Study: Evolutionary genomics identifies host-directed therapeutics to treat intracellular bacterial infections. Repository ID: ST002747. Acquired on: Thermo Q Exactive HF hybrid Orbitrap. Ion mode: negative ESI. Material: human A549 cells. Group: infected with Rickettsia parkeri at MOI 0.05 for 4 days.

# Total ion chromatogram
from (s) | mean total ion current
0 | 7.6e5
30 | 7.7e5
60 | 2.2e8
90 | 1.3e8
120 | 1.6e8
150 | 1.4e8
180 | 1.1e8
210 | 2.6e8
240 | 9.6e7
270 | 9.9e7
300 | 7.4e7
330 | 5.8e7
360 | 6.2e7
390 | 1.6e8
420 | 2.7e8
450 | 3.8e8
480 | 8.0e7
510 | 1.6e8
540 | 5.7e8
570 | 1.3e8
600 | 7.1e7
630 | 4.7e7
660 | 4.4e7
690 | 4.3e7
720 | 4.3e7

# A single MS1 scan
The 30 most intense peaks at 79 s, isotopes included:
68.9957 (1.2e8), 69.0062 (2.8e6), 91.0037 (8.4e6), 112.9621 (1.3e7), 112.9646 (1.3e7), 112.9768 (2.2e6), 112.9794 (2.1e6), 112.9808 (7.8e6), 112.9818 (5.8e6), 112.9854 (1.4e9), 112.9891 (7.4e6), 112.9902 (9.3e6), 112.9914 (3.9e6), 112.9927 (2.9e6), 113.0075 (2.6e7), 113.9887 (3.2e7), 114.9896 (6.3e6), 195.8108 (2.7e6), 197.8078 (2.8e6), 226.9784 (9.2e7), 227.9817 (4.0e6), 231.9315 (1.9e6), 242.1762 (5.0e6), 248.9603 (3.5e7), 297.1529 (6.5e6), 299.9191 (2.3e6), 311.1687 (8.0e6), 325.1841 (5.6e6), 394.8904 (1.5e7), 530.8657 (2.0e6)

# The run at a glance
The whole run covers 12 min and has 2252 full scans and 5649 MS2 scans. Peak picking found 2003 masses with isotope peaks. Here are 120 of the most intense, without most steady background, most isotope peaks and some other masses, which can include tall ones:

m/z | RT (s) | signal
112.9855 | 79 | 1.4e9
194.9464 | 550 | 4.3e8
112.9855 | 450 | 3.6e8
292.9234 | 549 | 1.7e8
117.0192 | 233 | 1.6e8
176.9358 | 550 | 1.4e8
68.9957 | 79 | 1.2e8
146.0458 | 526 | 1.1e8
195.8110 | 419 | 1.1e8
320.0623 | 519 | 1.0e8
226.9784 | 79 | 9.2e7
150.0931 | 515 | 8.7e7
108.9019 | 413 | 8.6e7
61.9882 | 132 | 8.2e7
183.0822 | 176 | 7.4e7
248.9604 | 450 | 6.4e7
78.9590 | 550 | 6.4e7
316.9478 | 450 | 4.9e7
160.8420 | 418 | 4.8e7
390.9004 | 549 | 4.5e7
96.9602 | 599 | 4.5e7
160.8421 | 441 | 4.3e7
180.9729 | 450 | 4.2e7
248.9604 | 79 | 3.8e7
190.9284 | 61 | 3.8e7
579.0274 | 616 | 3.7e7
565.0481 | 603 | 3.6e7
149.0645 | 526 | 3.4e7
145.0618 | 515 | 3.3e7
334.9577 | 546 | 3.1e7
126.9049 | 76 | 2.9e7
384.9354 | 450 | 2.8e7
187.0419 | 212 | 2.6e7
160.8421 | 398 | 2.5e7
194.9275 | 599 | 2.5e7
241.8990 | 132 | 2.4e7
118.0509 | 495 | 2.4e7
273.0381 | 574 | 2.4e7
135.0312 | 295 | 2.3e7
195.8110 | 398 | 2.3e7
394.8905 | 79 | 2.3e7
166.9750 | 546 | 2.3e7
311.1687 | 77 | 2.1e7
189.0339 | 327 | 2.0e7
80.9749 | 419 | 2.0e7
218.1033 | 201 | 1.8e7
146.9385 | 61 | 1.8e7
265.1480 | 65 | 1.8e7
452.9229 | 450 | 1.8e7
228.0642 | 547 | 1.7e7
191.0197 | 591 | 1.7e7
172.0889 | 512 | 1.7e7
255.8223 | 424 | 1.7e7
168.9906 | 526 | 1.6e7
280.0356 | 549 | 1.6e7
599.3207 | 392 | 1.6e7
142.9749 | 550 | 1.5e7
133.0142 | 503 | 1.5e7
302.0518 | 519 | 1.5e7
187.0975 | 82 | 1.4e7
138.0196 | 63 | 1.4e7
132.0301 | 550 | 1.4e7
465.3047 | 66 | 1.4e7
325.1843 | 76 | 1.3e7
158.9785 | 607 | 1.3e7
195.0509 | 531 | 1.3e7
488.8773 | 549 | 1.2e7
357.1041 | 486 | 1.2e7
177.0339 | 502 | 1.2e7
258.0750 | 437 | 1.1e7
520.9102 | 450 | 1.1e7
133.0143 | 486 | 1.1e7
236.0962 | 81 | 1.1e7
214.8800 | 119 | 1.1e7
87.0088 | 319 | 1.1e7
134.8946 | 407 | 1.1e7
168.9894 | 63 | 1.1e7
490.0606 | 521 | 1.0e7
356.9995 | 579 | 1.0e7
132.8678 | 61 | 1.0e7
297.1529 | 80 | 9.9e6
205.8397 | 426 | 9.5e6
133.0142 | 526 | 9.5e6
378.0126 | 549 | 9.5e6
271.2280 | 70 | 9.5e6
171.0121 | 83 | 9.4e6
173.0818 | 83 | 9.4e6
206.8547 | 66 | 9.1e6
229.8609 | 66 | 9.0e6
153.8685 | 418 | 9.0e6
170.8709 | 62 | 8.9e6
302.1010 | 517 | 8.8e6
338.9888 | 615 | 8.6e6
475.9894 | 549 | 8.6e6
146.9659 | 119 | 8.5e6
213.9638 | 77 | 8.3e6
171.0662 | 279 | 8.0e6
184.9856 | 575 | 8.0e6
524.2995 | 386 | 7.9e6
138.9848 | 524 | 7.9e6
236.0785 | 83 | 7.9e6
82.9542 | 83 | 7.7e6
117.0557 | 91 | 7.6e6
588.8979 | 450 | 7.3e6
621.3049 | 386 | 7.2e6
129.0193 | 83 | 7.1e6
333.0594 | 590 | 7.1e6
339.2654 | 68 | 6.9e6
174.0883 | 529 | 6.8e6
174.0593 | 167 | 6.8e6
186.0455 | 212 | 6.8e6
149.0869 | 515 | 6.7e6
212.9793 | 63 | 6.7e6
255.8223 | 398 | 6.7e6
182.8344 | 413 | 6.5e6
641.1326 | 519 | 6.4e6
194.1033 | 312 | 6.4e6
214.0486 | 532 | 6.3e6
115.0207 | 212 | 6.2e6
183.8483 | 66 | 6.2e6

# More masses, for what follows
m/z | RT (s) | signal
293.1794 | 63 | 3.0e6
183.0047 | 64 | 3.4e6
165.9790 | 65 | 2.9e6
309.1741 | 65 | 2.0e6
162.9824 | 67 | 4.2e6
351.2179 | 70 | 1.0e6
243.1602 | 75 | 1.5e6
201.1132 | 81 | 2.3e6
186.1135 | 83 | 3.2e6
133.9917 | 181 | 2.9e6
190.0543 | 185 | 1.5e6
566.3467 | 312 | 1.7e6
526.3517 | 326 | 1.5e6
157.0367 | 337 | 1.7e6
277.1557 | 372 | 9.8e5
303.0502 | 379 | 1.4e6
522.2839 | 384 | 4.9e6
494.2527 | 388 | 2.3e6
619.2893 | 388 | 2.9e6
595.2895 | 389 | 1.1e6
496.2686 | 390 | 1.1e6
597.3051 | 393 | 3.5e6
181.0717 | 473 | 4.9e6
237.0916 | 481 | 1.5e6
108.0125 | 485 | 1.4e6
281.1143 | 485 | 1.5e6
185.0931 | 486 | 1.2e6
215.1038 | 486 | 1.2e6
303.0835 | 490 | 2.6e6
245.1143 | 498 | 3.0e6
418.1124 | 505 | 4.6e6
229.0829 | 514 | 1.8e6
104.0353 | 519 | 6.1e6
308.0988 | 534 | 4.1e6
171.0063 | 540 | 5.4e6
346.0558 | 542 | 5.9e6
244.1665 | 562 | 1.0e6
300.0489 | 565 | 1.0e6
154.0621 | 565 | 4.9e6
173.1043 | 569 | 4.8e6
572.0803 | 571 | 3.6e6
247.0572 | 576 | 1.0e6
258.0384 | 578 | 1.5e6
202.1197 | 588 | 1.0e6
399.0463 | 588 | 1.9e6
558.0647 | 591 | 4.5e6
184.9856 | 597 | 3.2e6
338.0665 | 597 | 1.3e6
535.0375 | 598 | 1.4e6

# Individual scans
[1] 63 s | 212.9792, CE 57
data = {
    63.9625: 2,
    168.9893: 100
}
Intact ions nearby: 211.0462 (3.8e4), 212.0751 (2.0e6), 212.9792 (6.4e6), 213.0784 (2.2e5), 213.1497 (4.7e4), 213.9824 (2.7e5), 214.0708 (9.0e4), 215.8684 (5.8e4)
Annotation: PFBA, O=C(O)C(F)(F)C(F)(F)C(F)(F)F; C4HF7O2, [M-H]-. No standard was run. Likely class: Alkyl halides.
Structure candidates for C4HF7O2 [M-H]-, most likely first: 0.94 PFBA, O=C(O)C(F)(F)C(F)(F)C(F)(F)F; 0.06 other
Assigned peaks: 168.9893: C3F7-

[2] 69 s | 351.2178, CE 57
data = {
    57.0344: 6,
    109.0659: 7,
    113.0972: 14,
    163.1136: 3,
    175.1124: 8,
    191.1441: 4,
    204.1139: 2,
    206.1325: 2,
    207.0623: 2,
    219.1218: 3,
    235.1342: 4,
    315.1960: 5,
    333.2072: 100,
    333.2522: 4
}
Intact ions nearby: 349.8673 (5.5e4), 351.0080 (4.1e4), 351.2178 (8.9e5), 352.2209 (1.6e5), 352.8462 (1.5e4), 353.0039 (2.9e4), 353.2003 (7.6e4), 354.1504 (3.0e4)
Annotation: Tentatively 13,14-dihydro-15-keto Prostaglandin D2, CCCCCC(=O)CCC1C(=O)CC(O)C1CC=CCCCC(=O)O (C20H32O5, [M-H]-).
Structure candidates for C20H32O5 [M-H]-, most likely first: 0.58 13,14-dihydro-15-keto Prostaglandin D2, CCCCCC(=O)CCC1C(=O)CC(O)C1CC=CCCCC(=O)O; 0.42 other
Assigned peaks: 57.0344: C3H5O-; 109.0659: C7H9O-; 113.0972: C7H13O-; 175.1124: C12H15O-; 191.1441: C13H19O-; 315.1960: C20H27O3-; 333.2072: C20H29O4-

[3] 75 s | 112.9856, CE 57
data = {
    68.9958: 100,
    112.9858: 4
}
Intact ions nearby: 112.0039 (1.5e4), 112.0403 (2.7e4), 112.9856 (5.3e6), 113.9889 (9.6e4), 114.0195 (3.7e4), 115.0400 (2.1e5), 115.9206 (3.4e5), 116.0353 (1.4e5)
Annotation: [M-H]- of C2HF3O2, probably Trifluoroacetic acid, O=C(O)C(F)(F)F. This scan alone may not settle the call.
Structure candidates for C2HF3O2 [M-H]-, most likely first: 0.76 Trifluoroacetic acid, O=C(O)C(F)(F)F; 0.24 other
Assigned peaks: 68.9958: CF3-; 112.9858: precursor

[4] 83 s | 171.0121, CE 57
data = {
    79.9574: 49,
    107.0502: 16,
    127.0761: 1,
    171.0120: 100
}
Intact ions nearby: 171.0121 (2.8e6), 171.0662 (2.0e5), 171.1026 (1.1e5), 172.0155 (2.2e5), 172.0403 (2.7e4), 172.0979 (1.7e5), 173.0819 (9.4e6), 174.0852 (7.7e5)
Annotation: [M-H]- of C7H8O3S, probably p-Toluenesulfonic acid, Cc1ccc(S(=O)(=O)O)cc1.
Structure candidates for C7H8O3S [M-H]-, most likely first: 0.88 p-Toluenesulfonic acid, Cc1ccc(S(=O)(=O)O)cc1; 0.05 2-Methylbenzenesulfonic acid, Cc1ccccc1S(=O)(=O)O; 0.07 other
Assigned peaks: 107.0502: C7H7O-; 171.0120: precursor

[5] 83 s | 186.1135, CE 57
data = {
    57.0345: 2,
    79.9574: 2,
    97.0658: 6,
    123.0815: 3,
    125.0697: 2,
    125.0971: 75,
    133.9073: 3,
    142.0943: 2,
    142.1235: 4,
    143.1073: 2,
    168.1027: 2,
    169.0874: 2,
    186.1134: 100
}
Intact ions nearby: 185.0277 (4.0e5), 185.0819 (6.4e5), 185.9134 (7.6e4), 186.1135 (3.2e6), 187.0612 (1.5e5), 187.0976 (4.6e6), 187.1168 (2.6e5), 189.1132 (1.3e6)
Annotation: Tentatively 9-amino-9-oxononanoic acid, NC(=O)CCCCCCCC(=O)O (C9H17NO3, [M-H]-).
Structure candidates for C9H17NO3 [M-H]-, most likely first: 0.60 9-amino-9-oxononanoic acid, NC(=O)CCCCCCCC(=O)O; 0.04 8-amino-2-methyl-8-oxooctanoic acid, CC(CCCCCC(N)=O)C(=O)O; 0.36 other
Assigned peaks: 97.0658: C6H9O-; 123.0815: C8H11O-; 125.0971: C8H13O-; 142.1235: C8H16NO-; 186.1134: precursor

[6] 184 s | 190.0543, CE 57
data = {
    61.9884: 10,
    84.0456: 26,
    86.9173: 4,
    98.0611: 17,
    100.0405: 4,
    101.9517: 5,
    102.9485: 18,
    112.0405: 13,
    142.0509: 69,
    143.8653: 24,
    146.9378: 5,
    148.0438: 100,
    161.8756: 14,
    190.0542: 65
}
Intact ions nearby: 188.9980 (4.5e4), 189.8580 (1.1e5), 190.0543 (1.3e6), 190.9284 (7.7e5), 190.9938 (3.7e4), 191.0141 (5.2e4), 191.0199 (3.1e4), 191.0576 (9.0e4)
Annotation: N-acetyl-dl-methionine, C7H13NO3S, [M-H]-, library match (level 2). SMILES CSCCC(NC(C)=O)C(=O)O.
Assigned peaks: 84.0456: C4H6NO-; 98.0611: C5H8NO-; 100.0405: C4H6NO2-; 112.0405: C5H6NO2-; 142.0509: C6H8NO3-; 148.0438: C5H10NO2S-; 190.0542: precursor

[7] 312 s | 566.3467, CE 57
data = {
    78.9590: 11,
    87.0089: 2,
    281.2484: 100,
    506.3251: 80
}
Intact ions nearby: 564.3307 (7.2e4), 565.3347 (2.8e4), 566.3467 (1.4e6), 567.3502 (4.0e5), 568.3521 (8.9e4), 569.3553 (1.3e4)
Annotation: LPC 18:1, C26H52NO7P, [M+HCOO]-; lysophosphatidylcholine by its class-specific fragments.
Assigned peaks: 78.9590: O3P-; 281.2484: C18H33O2-; 506.3251: C25H49NO7P-

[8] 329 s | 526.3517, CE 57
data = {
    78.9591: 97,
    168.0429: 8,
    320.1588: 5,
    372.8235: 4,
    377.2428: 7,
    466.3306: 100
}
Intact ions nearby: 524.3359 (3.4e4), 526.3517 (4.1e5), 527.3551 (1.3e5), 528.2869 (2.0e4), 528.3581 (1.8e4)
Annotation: A weak lead: LPC O-16:0, C24H52NO6P, [M+HCOO]-.
Assigned peaks: 78.9591: O3P-; 168.0429: C4H11NO4P-; 466.3306: C23H49NO6P-

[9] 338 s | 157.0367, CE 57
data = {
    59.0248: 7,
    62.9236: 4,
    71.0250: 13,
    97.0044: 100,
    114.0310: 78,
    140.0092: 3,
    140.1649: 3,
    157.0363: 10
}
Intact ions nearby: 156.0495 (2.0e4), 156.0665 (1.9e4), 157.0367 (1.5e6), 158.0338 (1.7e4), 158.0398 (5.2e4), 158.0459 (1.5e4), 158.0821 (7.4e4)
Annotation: Level 2: Allantoin | C4H6N4O3 | [M-H]- | C(=N)(O)NC1N=C(O)N=C1O The isomer allantonin (NC(=O)Nc1[nH]c(=O)[nH]c1O) fits about as well.
Assigned peaks: 71.0250: C2H3N2O-; 97.0044: C3HN2O2-; 114.0310: C3H4N3O2-; 140.0092: C4H2N3O3-; 157.0363: precursor

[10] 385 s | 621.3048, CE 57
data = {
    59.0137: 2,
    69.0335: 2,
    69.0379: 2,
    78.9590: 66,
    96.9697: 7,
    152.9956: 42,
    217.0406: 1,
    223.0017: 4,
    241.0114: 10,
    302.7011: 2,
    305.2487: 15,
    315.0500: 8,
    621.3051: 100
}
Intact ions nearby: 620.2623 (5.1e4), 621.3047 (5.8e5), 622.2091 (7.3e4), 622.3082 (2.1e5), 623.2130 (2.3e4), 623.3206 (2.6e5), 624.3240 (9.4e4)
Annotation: Level 3: LPI 20:3 | C29H51O12P | [M-H]-.
Assigned peaks: 78.9590: O3P-; 96.9697: H2O4P-; 152.9956: C3H6O5P-; 223.0017: C6H8O7P-; 241.0114: C6H10O8P-; 305.2487: C20H33O2-; 621.3051: precursor

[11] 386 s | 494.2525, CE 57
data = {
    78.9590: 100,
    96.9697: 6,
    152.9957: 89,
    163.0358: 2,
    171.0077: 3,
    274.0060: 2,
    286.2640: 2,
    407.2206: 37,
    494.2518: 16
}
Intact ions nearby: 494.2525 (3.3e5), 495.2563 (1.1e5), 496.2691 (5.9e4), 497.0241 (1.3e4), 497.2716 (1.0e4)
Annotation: Likely the lipid LPS 16:1 (C22H42NO9P, [M-H]-).
Assigned peaks: 78.9590: O3P-; 96.9697: H2O4P-; 152.9957: C3H6O5P-; 407.2206: C19H36O7P-; 494.2518: precursor

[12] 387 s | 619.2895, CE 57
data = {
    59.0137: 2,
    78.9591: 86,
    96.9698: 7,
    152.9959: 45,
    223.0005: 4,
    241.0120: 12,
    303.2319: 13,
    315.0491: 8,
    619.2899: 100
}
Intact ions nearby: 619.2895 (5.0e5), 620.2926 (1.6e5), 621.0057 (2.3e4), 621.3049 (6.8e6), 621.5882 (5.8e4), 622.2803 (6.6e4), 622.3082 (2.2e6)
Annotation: lysophosphatidylinositol; LPI 20:4; C29H49O12P; [M-H]-.
Assigned peaks: 78.9591: O3P-; 96.9698: H2O4P-; 152.9959: C3H6O5P-; 223.0005: C6H8O7P-; 241.0120: C6H10O8P-; 315.0491: C9H16O10P-; 619.2899: precursor

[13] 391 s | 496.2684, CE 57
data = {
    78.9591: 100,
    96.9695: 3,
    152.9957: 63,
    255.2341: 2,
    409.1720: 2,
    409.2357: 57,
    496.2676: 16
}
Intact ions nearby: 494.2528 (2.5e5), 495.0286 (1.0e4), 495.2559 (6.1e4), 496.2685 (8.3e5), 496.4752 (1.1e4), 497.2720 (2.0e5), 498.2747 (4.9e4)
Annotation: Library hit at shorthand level: LPS 16:0 | C22H44NO9P | [M-H]-.
Assigned peaks: 78.9591: O3P-; 96.9695: H2O4P-; 152.9957: C3H6O5P-; 409.2357: C19H38O7P-; 496.2676: precursor

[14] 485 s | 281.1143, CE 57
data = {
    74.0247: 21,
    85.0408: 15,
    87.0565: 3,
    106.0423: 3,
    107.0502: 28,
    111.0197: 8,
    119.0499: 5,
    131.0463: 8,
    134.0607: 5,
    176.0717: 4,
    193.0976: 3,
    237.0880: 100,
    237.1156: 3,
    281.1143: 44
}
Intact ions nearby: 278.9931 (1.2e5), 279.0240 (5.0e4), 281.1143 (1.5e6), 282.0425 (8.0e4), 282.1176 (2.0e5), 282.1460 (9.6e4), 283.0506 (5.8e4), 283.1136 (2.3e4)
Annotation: [M-H]- of C13H18N2O5; probably tyrosylthreonine, CC(O)C(NC(=O)C(N)Cc1ccc(O)cc1)C(=O)O or a near isomer. Likely class: Carboxylic acids and derivatives.
Assigned peaks: 74.0247: C2H4NO2-; 85.0408: C3H5N2O-; 107.0502: C7H7O-; 111.0197: C4H3N2O2-; 119.0499: C8H7O-; 131.0463: C4H7N2O3-; 134.0607: C8H8NO-; 176.0717: C10H10NO2-; 237.0880: C11H13N2O4-; 281.1143: precursor

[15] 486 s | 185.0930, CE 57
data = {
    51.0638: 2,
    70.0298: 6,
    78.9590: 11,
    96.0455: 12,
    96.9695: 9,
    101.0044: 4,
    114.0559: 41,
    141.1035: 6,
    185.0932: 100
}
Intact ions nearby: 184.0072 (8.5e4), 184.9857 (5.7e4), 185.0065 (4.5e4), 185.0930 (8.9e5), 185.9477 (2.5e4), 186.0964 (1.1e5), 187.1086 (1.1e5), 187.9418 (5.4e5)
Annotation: [M-H]- of C8H14N2O3; probably Alanyl-proline, CC(N)C(=O)N1CCCC1C(=O)O or a near isomer.
Assigned peaks: 70.0298: C3H4NO-; 96.0455: C5H6NO-; 114.0559: C5H8NO2-; 141.1035: C7H13N2O-; 185.0932: precursor

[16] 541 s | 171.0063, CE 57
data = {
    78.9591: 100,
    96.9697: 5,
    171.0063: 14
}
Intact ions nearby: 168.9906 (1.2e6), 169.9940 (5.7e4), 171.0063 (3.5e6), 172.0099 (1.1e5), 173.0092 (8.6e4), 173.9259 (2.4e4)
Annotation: Tentatively Glycerol 3-phosphate, O=P(O)(O)OCC(O)CO (C3H9O6P, [M-H]-).
Structure candidates for C3H9O6P [M-H]-, most likely first: 0.53 Glycerol 3-phosphate, O=P(O)(O)OCC(O)CO; 0.23 Glycerol 2-phosphate, O=P(O)(O)OC(CO)CO; 0.24 other
Assigned peaks: 78.9591: O3P-; 96.9697: H2O4P-; 171.0063: precursor

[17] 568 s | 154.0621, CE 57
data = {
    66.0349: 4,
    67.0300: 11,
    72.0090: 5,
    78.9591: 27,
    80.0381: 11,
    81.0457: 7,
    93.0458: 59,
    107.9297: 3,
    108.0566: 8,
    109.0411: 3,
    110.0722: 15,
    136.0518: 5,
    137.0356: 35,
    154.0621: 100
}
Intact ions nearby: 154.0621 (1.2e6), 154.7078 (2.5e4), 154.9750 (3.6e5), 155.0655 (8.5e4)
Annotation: histidine, C6H9N3O2, [M-H]-, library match (level 2). SMILES NC(Cc1c[nH]cn1)C(=O)O.
Assigned peaks: 66.0349: C4H4N-; 67.0300: C3H3N2-; 72.0090: C2H2NO2-; 80.0381: C4H4N2-•; 81.0457: C4H5N2- (piece *Cc1c[nH]cn1); 93.0458: C5H5N2-; 108.0566: C5H6N3-; 109.0411: C5H5N2O-; 110.0722: C5H8N3-; 136.0518: C6H6N3O-; 137.0356: C6H5N2O2-; 154.0621: precursor

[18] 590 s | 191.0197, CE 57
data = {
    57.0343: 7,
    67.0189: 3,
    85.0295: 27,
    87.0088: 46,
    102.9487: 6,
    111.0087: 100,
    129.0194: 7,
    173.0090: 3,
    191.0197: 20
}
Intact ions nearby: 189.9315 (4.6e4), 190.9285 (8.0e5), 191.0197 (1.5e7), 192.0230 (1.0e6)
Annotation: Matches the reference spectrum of Citric acid. Formula C6H8O7, ion [M-H]-, structure O=C(O)C(O)(CC(=O)O)CC(=O)O.
Assigned peaks: 57.0343: C3H5O-; 85.0295: C4H5O2-; 87.0088: C3H3O3-; 111.0087: C5H3O3-; 129.0194: C5H5O4-; 173.0090: C6H5O6-; 191.0197: precursor

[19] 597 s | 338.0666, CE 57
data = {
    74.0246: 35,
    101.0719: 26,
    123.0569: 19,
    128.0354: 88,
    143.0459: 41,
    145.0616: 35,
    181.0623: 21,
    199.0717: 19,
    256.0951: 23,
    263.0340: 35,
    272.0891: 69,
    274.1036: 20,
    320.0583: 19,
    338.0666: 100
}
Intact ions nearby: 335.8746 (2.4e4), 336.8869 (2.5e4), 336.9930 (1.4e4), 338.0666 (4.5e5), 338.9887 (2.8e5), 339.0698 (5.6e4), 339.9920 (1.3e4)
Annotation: [M-H]- of C10H17N3O8S; probably NC(CCC(=O)NC(CS(=O)O)C(=O)NCC(=O)O)C(=O)O or a near isomer.
Assigned peaks: 74.0246: C2H4NO2-; 101.0719: C4H9N2O-; 123.0569: C6H7N2O-; 128.0354: C5H6NO3-; 143.0459: C5H7N2O3-; 145.0616: C5H9N2O3-; 181.0623: C8H9N2O3-; 199.0717: C8H11N2O4-; 263.0340: C8H11N2O6S-; 272.0891: C10H14N3O6-; 274.1036: C10H16N3O6-; 338.0666: precursor

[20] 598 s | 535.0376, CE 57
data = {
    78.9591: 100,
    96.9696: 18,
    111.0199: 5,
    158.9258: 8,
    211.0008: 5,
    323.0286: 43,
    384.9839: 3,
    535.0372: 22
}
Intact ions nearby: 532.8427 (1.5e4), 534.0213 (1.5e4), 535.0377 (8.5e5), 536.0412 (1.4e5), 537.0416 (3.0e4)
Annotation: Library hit: UDP-xylose; C14H22N2O16P2; [M-H]-; O=c1ccn(C2OC(COP(=O)(O)OP(=O)(O)OC3OCC(O)C(O)C3O)C(O)C2O)c(=O)[nH]1. A positional isomer or stereoisomer could give the same spectrum.
Assigned peaks: 78.9591: O3P-; 96.9696: H2O4P-; 111.0199: C4H3N2O2-; 211.0008: C5H8O7P-; 323.0286: C9H12N2O9P-; 384.9839: C9H11N2O11P2-; 535.0372: precursor

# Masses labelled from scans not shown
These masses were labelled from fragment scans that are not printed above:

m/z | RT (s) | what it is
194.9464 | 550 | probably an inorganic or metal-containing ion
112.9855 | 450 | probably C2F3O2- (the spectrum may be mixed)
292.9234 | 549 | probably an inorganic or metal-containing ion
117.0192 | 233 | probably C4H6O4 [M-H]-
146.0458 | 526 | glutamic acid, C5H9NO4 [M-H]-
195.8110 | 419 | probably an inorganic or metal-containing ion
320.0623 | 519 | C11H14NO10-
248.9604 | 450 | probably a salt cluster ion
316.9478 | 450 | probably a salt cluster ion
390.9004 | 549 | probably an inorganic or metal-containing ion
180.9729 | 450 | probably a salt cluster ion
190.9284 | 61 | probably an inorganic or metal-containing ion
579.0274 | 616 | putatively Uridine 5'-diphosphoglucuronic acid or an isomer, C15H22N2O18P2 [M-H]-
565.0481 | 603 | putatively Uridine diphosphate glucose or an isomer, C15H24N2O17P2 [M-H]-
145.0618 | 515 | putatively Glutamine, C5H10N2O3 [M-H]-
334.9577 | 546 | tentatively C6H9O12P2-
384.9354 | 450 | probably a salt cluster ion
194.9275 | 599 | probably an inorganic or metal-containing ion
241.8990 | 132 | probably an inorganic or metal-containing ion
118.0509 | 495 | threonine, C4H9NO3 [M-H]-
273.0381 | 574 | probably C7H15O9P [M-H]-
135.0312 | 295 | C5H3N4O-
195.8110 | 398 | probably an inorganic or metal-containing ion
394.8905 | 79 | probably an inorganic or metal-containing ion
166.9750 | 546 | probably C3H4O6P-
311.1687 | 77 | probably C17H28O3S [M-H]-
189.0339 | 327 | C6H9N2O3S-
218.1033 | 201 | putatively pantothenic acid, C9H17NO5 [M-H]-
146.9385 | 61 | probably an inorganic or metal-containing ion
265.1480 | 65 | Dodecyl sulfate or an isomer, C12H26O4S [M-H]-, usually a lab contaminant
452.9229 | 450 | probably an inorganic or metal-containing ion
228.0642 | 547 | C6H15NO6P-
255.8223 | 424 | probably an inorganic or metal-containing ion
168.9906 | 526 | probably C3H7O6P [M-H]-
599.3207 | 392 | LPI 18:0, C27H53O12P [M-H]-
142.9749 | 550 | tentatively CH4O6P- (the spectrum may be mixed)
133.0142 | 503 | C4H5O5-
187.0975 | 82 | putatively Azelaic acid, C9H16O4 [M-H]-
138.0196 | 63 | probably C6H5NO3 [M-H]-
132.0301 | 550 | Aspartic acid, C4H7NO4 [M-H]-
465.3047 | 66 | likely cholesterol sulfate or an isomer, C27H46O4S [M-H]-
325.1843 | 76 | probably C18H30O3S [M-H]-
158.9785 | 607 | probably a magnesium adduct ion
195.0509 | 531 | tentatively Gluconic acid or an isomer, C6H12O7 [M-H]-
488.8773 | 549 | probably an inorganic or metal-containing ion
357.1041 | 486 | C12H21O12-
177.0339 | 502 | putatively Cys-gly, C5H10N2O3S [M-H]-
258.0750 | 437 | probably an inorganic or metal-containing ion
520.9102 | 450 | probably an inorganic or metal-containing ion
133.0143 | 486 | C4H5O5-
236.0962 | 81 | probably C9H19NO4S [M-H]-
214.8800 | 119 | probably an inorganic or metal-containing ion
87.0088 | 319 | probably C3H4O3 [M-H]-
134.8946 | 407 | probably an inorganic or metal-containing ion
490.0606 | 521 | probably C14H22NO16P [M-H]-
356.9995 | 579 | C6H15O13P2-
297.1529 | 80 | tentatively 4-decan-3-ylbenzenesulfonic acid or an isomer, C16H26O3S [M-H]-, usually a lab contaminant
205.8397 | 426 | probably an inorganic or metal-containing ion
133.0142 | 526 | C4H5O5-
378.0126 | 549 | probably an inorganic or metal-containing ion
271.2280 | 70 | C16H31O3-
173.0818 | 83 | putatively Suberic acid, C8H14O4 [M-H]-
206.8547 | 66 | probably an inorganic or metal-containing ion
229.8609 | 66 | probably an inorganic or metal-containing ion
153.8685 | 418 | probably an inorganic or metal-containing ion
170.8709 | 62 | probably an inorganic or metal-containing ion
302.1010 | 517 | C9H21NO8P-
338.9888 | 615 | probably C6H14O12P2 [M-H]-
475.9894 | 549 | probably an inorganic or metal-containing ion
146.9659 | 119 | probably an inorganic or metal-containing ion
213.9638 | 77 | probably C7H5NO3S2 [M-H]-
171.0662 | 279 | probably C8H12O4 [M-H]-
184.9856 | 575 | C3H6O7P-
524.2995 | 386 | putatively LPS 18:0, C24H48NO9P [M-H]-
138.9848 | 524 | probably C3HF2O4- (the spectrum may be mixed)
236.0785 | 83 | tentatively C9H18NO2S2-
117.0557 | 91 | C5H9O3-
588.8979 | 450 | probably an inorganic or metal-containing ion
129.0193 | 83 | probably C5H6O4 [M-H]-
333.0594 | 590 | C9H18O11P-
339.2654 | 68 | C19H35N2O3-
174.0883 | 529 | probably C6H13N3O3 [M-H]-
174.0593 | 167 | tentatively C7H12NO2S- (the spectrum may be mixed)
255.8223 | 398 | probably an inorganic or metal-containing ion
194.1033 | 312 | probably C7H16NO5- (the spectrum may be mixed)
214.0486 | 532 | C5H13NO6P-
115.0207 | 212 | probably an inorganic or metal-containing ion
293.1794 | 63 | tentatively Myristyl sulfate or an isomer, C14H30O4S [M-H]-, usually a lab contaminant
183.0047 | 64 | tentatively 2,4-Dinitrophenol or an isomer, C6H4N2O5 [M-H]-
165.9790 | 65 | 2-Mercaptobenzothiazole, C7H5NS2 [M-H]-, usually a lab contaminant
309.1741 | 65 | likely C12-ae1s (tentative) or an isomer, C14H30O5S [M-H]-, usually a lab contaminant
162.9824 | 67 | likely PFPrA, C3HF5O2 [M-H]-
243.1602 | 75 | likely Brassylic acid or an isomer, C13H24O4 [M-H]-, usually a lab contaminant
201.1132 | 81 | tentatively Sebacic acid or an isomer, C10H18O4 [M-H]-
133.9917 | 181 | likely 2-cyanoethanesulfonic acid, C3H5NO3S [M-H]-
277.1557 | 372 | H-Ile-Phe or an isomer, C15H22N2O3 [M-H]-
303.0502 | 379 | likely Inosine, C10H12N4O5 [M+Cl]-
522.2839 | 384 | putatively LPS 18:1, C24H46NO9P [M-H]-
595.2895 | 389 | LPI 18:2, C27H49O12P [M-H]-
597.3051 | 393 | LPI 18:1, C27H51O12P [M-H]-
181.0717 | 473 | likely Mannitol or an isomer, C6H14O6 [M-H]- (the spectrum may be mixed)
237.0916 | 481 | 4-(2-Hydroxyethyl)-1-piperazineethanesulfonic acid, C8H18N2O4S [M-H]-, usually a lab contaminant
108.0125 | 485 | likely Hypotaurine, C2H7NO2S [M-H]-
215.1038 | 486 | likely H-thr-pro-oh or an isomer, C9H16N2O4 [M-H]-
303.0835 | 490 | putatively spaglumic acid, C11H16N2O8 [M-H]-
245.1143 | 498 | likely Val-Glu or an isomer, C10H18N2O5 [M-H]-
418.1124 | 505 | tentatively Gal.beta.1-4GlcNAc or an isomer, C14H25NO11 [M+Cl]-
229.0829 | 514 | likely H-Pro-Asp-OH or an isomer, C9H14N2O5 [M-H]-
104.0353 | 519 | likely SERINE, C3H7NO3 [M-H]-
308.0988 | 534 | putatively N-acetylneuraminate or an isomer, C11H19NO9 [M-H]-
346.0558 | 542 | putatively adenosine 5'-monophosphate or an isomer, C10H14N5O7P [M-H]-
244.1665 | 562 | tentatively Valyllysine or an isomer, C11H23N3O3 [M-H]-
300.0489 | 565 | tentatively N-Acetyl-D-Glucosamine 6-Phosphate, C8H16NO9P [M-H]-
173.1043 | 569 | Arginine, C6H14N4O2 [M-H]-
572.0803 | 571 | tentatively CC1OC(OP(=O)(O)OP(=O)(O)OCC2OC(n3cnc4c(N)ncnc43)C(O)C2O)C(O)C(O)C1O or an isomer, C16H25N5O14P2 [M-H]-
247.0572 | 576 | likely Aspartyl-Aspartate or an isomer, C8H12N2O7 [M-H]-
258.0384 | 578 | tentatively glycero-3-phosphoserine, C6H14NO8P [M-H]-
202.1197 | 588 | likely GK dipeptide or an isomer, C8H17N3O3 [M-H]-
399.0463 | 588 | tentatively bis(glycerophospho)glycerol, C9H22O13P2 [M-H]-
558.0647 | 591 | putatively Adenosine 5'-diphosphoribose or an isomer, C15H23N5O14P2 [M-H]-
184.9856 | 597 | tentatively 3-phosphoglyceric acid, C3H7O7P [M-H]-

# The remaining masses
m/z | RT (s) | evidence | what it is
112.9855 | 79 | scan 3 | likely Trifluoroacetic acid, C2HF3O2 [M-H]-, usually a lab contaminant
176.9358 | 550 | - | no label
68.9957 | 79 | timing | probably an in-source fragment of the molecule that gives 112.9855 (likely Trifluoroacetic acid), usually a lab contaminant
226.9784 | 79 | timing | probably [2M-H]- of the molecule that gives 112.9855 (likely Trifluoroacetic acid), usually a lab contaminant
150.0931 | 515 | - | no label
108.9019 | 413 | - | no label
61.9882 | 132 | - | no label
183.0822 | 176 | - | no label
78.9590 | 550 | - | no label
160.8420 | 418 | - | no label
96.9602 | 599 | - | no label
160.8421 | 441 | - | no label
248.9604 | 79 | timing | probably [2M+Na-2H]- of the molecule that gives 112.9855 (likely Trifluoroacetic acid), usually a lab contaminant
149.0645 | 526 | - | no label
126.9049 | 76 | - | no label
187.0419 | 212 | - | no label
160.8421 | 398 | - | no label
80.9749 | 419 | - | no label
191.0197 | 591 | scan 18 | putatively Citric acid, C6H8O7 [M-H]-
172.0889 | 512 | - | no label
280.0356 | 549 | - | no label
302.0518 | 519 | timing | probably [M-H-H2O]- of the molecule that gives 320.0623 (C11H15NO10)
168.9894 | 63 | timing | probably an in-source fragment of the molecule that gives 212.9793 (PFBA), usually a lab contaminant
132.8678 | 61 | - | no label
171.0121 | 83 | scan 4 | likely p-Toluenesulfonic acid, C7H8O3S [M-H]-, usually a lab contaminant
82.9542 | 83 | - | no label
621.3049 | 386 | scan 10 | LPI 20:3, C29H51O12P [M-H]-
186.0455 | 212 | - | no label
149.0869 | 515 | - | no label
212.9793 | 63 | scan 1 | PFBA, C4HF7O2 [M-H]-, usually a lab contaminant
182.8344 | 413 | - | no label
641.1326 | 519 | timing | probably [2M-H]- of the molecule that gives 320.0623 (C11H15NO10)
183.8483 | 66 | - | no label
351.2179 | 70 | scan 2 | tentatively 13,14-dihydro-15-keto Prostaglandin D2, C20H32O5 [M-H]-
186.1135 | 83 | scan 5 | tentatively 9-amino-9-oxononanoic acid, C9H17NO3 [M-H]-
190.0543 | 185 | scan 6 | putatively N-acetyl-dl-methionine, C7H13NO3S [M-H]-
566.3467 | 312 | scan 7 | LPC 18:1, C26H52NO7P [M+HCOO]-
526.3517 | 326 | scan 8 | tentatively LPC O-16:0, C24H52NO6P [M+HCOO]-
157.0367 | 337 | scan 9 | putatively Allantoin or an isomer, C4H6N4O3 [M-H]-
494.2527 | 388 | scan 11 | likely LPS 16:1, C22H42NO9P [M-H]-
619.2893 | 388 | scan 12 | LPI 20:4, C29H49O12P [M-H]-
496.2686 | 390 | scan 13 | putatively LPS 16:0, C22H44NO9P [M-H]-
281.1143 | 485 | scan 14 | likely tyrosylthreonine or an isomer, C13H18N2O5 [M-H]-
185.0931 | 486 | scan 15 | likely Alanyl-proline or an isomer, C8H14N2O3 [M-H]-
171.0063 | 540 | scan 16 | tentatively Glycerol 3-phosphate, C3H9O6P [M-H]-
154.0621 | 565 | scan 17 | putatively histidine, C6H9N3O2 [M-H]-
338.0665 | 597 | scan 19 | likely NC(CCC(=O)NC(CS(=O)O)C(=O)NCC(=O)O)C(=O)O or an isomer, C10H17N3O8S [M-H]-
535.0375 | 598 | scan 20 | putatively UDP-xylose or an isomer, C14H22N2O16P2 [M-H]-

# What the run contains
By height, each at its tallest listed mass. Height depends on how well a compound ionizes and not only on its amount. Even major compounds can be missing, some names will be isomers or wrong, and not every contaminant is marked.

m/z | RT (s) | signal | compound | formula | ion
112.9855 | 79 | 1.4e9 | likely Trifluoroacetic acid, usually a lab contaminant | C2HF3O2 | [M-H]-
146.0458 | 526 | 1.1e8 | glutamic acid | C5H9NO4 | [M-H]-
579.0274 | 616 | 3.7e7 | putatively Uridine 5'-diphosphoglucuronic acid or an isomer | C15H22N2O18P2 | [M-H]-
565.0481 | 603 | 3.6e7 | putatively Uridine diphosphate glucose or an isomer | C15H24N2O17P2 | [M-H]-
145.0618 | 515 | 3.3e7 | putatively Glutamine | C5H10N2O3 | [M-H]-
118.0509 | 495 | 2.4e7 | threonine | C4H9NO3 | [M-H]-
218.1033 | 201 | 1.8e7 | putatively pantothenic acid | C9H17NO5 | [M-H]-
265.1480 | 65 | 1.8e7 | Dodecyl sulfate or an isomer, usually a lab contaminant | C12H26O4S | [M-H]-
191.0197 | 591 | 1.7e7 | putatively Citric acid | C6H8O7 | [M-H]-
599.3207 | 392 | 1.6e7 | LPI 18:0 | C27H53O12P | [M-H]-
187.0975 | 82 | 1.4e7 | putatively Azelaic acid | C9H16O4 | [M-H]-
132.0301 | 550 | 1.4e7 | Aspartic acid | C4H7NO4 | [M-H]-
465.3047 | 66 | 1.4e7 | likely cholesterol sulfate or an isomer | C27H46O4S | [M-H]-
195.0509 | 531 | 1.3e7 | tentatively Gluconic acid or an isomer | C6H12O7 | [M-H]-
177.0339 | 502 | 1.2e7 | putatively Cys-gly | C5H10N2O3S | [M-H]-
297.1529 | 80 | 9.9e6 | tentatively 4-decan-3-ylbenzenesulfonic acid or an isomer, usually a lab contaminant | C16H26O3S | [M-H]-
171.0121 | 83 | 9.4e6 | likely p-Toluenesulfonic acid, usually a lab contaminant | C7H8O3S | [M-H]-
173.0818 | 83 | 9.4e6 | putatively Suberic acid | C8H14O4 | [M-H]-
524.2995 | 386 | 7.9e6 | putatively LPS 18:0 | C24H48NO9P | [M-H]-
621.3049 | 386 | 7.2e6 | LPI 20:3 | C29H51O12P | [M-H]-
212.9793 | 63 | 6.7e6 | PFBA, usually a lab contaminant | C4HF7O2 | [M-H]-
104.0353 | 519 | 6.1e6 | likely SERINE | C3H7NO3 | [M-H]-
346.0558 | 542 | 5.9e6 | putatively adenosine 5'-monophosphate or an isomer | C10H14N5O7P | [M-H]-
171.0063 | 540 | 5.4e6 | tentatively Glycerol 3-phosphate | C3H9O6P | [M-H]-
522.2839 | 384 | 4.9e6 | putatively LPS 18:1 | C24H46NO9P | [M-H]-
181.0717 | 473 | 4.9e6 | likely Mannitol or an isomer (the spectrum may be mixed) | C6H14O6 | [M-H]-
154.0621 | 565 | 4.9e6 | putatively histidine | C6H9N3O2 | [M-H]-
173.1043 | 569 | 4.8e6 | Arginine | C6H14N4O2 | [M-H]-
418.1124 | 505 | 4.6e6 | tentatively Gal.beta.1-4GlcNAc or an isomer | C14H25NO11 | [M+Cl]-
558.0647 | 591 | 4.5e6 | putatively Adenosine 5'-diphosphoribose or an isomer | C15H23N5O14P2 | [M-H]-
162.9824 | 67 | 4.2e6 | likely PFPrA | C3HF5O2 | [M-H]-
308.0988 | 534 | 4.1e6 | putatively N-acetylneuraminate or an isomer | C11H19NO9 | [M-H]-
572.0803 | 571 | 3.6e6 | tentatively CC1OC(OP(=O)(O)OP(=O)(O)OCC2OC(n3cnc4c(N)ncnc43)C(O)C2O)C(O)C(O)C1O or an isomer | C16H25N5O14P2 | [M-H]-
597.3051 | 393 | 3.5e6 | LPI 18:1 | C27H51O12P | [M-H]-
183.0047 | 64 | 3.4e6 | tentatively 2,4-Dinitrophenol or an isomer | C6H4N2O5 | [M-H]-
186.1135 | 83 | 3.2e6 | tentatively 9-amino-9-oxononanoic acid | C9H17NO3 | [M-H]-
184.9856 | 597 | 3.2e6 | tentatively 3-phosphoglyceric acid | C3H7O7P | [M-H]-
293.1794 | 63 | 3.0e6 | tentatively Myristyl sulfate or an isomer, usually a lab contaminant | C14H30O4S | [M-H]-
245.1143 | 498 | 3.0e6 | likely Val-Glu or an isomer | C10H18N2O5 | [M-H]-
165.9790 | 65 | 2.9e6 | 2-Mercaptobenzothiazole, usually a lab contaminant | C7H5NS2 | [M-H]-
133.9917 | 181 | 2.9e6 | likely 2-cyanoethanesulfonic acid | C3H5NO3S | [M-H]-
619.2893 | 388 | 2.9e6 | LPI 20:4 | C29H49O12P | [M-H]-
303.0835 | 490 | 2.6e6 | putatively spaglumic acid | C11H16N2O8 | [M-H]-
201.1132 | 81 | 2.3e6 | tentatively Sebacic acid or an isomer | C10H18O4 | [M-H]-
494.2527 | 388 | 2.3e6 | likely LPS 16:1 | C22H42NO9P | [M-H]-
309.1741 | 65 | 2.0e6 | likely C12-ae1s (tentative) or an isomer, usually a lab contaminant | C14H30O5S | [M-H]-
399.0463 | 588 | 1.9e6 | tentatively bis(glycerophospho)glycerol | C9H22O13P2 | [M-H]-
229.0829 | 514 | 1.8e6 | likely H-Pro-Asp-OH or an isomer | C9H14N2O5 | [M-H]-
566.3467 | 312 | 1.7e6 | LPC 18:1 | C26H52NO7P | [M+HCOO]-
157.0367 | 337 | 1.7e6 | putatively Allantoin or an isomer | C4H6N4O3 | [M-H]-
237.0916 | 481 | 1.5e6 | 4-(2-Hydroxyethyl)-1-piperazineethanesulfonic acid, usually a lab contaminant | C8H18N2O4S | [M-H]-
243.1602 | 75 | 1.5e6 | likely Brassylic acid or an isomer, usually a lab contaminant | C13H24O4 | [M-H]-
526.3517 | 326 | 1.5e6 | tentatively LPC O-16:0 | C24H52NO6P | [M+HCOO]-
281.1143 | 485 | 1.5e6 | likely tyrosylthreonine or an isomer | C13H18N2O5 | [M-H]-
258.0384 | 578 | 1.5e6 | tentatively glycero-3-phosphoserine | C6H14NO8P | [M-H]-
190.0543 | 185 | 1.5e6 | putatively N-acetyl-dl-methionine | C7H13NO3S | [M-H]-
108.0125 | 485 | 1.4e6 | likely Hypotaurine | C2H7NO2S | [M-H]-
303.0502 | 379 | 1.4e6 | likely Inosine | C10H12N4O5 | [M+Cl]-
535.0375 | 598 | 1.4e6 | putatively UDP-xylose or an isomer | C14H22N2O16P2 | [M-H]-
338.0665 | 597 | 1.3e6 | likely NC(CCC(=O)NC(CS(=O)O)C(=O)NCC(=O)O)C(=O)O or an isomer | C10H17N3O8S | [M-H]-
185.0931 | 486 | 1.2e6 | likely Alanyl-proline or an isomer | C8H14N2O3 | [M-H]-
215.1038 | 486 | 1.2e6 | likely H-thr-pro-oh or an isomer | C9H16N2O4 | [M-H]-
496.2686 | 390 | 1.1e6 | putatively LPS 16:0 | C22H44NO9P | [M-H]-
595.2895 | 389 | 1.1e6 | LPI 18:2 | C27H49O12P | [M-H]-
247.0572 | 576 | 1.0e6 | likely Aspartyl-Aspartate or an isomer | C8H12N2O7 | [M-H]-
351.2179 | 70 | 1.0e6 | tentatively 13,14-dihydro-15-keto Prostaglandin D2 | C20H32O5 | [M-H]-
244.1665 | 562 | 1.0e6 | tentatively Valyllysine or an isomer | C11H23N3O3 | [M-H]-
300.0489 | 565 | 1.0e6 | tentatively N-Acetyl-D-Glucosamine 6-Phosphate | C8H16NO9P | [M-H]-
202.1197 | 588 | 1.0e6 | likely GK dipeptide or an isomer | C8H17N3O3 | [M-H]-
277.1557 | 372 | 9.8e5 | H-Ile-Phe or an isomer | C15H22N2O3 | [M-H]-

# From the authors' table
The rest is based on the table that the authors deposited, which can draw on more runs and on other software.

== Polar metabolites in human A549 cells infected with Rickettsia parkeri (HILIC, negative mode) ==

Human A549 lung adenocarcinoma cells were infected with Rickettsia parkeri, an obligate cytosolic bacterium that depends on host metabolites, and cultured for four days at 33 °C. Methanol extracts were analysed by hydrophilic interaction chromatography with negative-mode mass spectrometry.

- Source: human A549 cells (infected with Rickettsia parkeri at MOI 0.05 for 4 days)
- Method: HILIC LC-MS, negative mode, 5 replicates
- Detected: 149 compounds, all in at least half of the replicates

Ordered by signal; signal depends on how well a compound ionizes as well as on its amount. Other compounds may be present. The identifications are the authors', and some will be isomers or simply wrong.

- Lactic acid
- Succinic acid
- Glutamic acid
- Glutathione
- UDP-N-acetylglucosamine
- Glucose 1-phosphate
- Glutamine
- UDP-glucose
- UDP-glucuronic acid
- Hypoxanthine
- Threonine
- Phosphoenolpyruvic acid
- Dihydroxyacetone phosphate
- Pantothenic acid
- Aspartic acid
- Uridine
- Citric acid
- Glutathione disulfide
- Inosine
- UMP
- 2-Phosphoglyceric acid
- NAD+
- Citrulline
- Glucose 6-phosphate
- AMP
- Cysteinylglycine
- 16-Hydroxyhexadecanoic acid
- Glycerol phosphate
- Serine
- Gluconic acid
- N-Acetylalanine
- S-Lactoylglutathione
- N-Acetyllactosamine
- Fructose 1,6-bisphosphate
- Isocitric acid
- Xanthine
- Histidine
- Arginine
- Leucyl-Leucine
- N-Acetylneuraminic acid
- Valyl-Threonine
- Ribulose 5-phosphate
- ADP-ribose
- Val-Asp
- N-Acetylgalactosaminitol
- Val-Leu
- Val-Ser
- Cysteine-glutathione disulfide
- Fructose 1-phosphate
- Val-Ile
- Val-Glu
- 4-Hydroxyphenyllactic acid
- Ser-Val
- N-Acetylaspartylglutamic acid
- Fructose
- Uracil
- Alanyl-Glutamic acid
- NADP+
- Allantoin
- Cystathionine
- Alanine
- GMP
- Pro-Asp
- Arabinonic acid
- UDP-xylose
- ADP
- Hypotaurine
- Ribose 5-phosphate
- N-Acetylmethionine
- Glu-Lys
- Dimethylarginine
- 2-Keto-gulonic acid
- FAD
- Malic acid
- N-Formylmethionine
- Ala-Ala
- Ile-Gln
- Guanine
- Tyr-Thr
- Valyl-Asparagine
- Asp-Asp
- Cyclic ADP-ribose
- Gly-Lys
- Val-Phe
- Ala-Pro
- Pro-Ser
- Isoleucyl-Phenylalanine
- Glycyl-Valine
- CMP
- Glu-Thr
- Leu-Asn
- Guanosine
- Tyr-Asp
- NADH
- GDP-fucose
- Trehalose
- Glu-Gln
- Ala-Asp
- S-Adenosylhomocysteine
- Erythrose 4-phosphate
- Threonyl-Proline
- Pro-Glu
- gamma-Glutamylglutamic acid
- Val-Gln
- Glu-Tyr
- Taurine
- Coenzyme A
- Val-Lys
- Adenosine
- Valyl-Valine
- 3'-Sialyllactose
- Glu-Pro
- Ala-Thr
- N-Acetylhistidine
- Leu-Gln
- Aspartyl-Leucine
- Leu-Ser
- Phe-Tyr
- IMP
- Gly-Gly
- Alanyl-lysine
- Phe-Gly-Gly
- Asp-Lys
- Ile-Asn
- N-Acetylaspartic acid
- Carnosine
- 2-Hydroxyquinoline
- Gly-Glu
- GDP-mannose
- Arg-Leu
- Tyr-Leu
- Thr-Ala
- Tyr-Gln
- Valyl-Glycine
- Thr-Glu
- gamma-Glutamylcysteine
- Thr-Lys
- Leu-Lys
- Ser-Tyr
- Isoleucine
- Asp-Glu
- Phe-Val
- Cystine
- N6-Acetyllysine
- Pseudouridine
- Phe-Phe
- 4-Pyridoxic acid
- Met-Asp
- Met-Glu

Lactate, succinate, glutamate and glutathione head the list, followed by UDP-linked sugars and glycolytic intermediates. Citrulline appears among the more abundant molecules in infected cells. The extract mixes host and bacterial metabolites.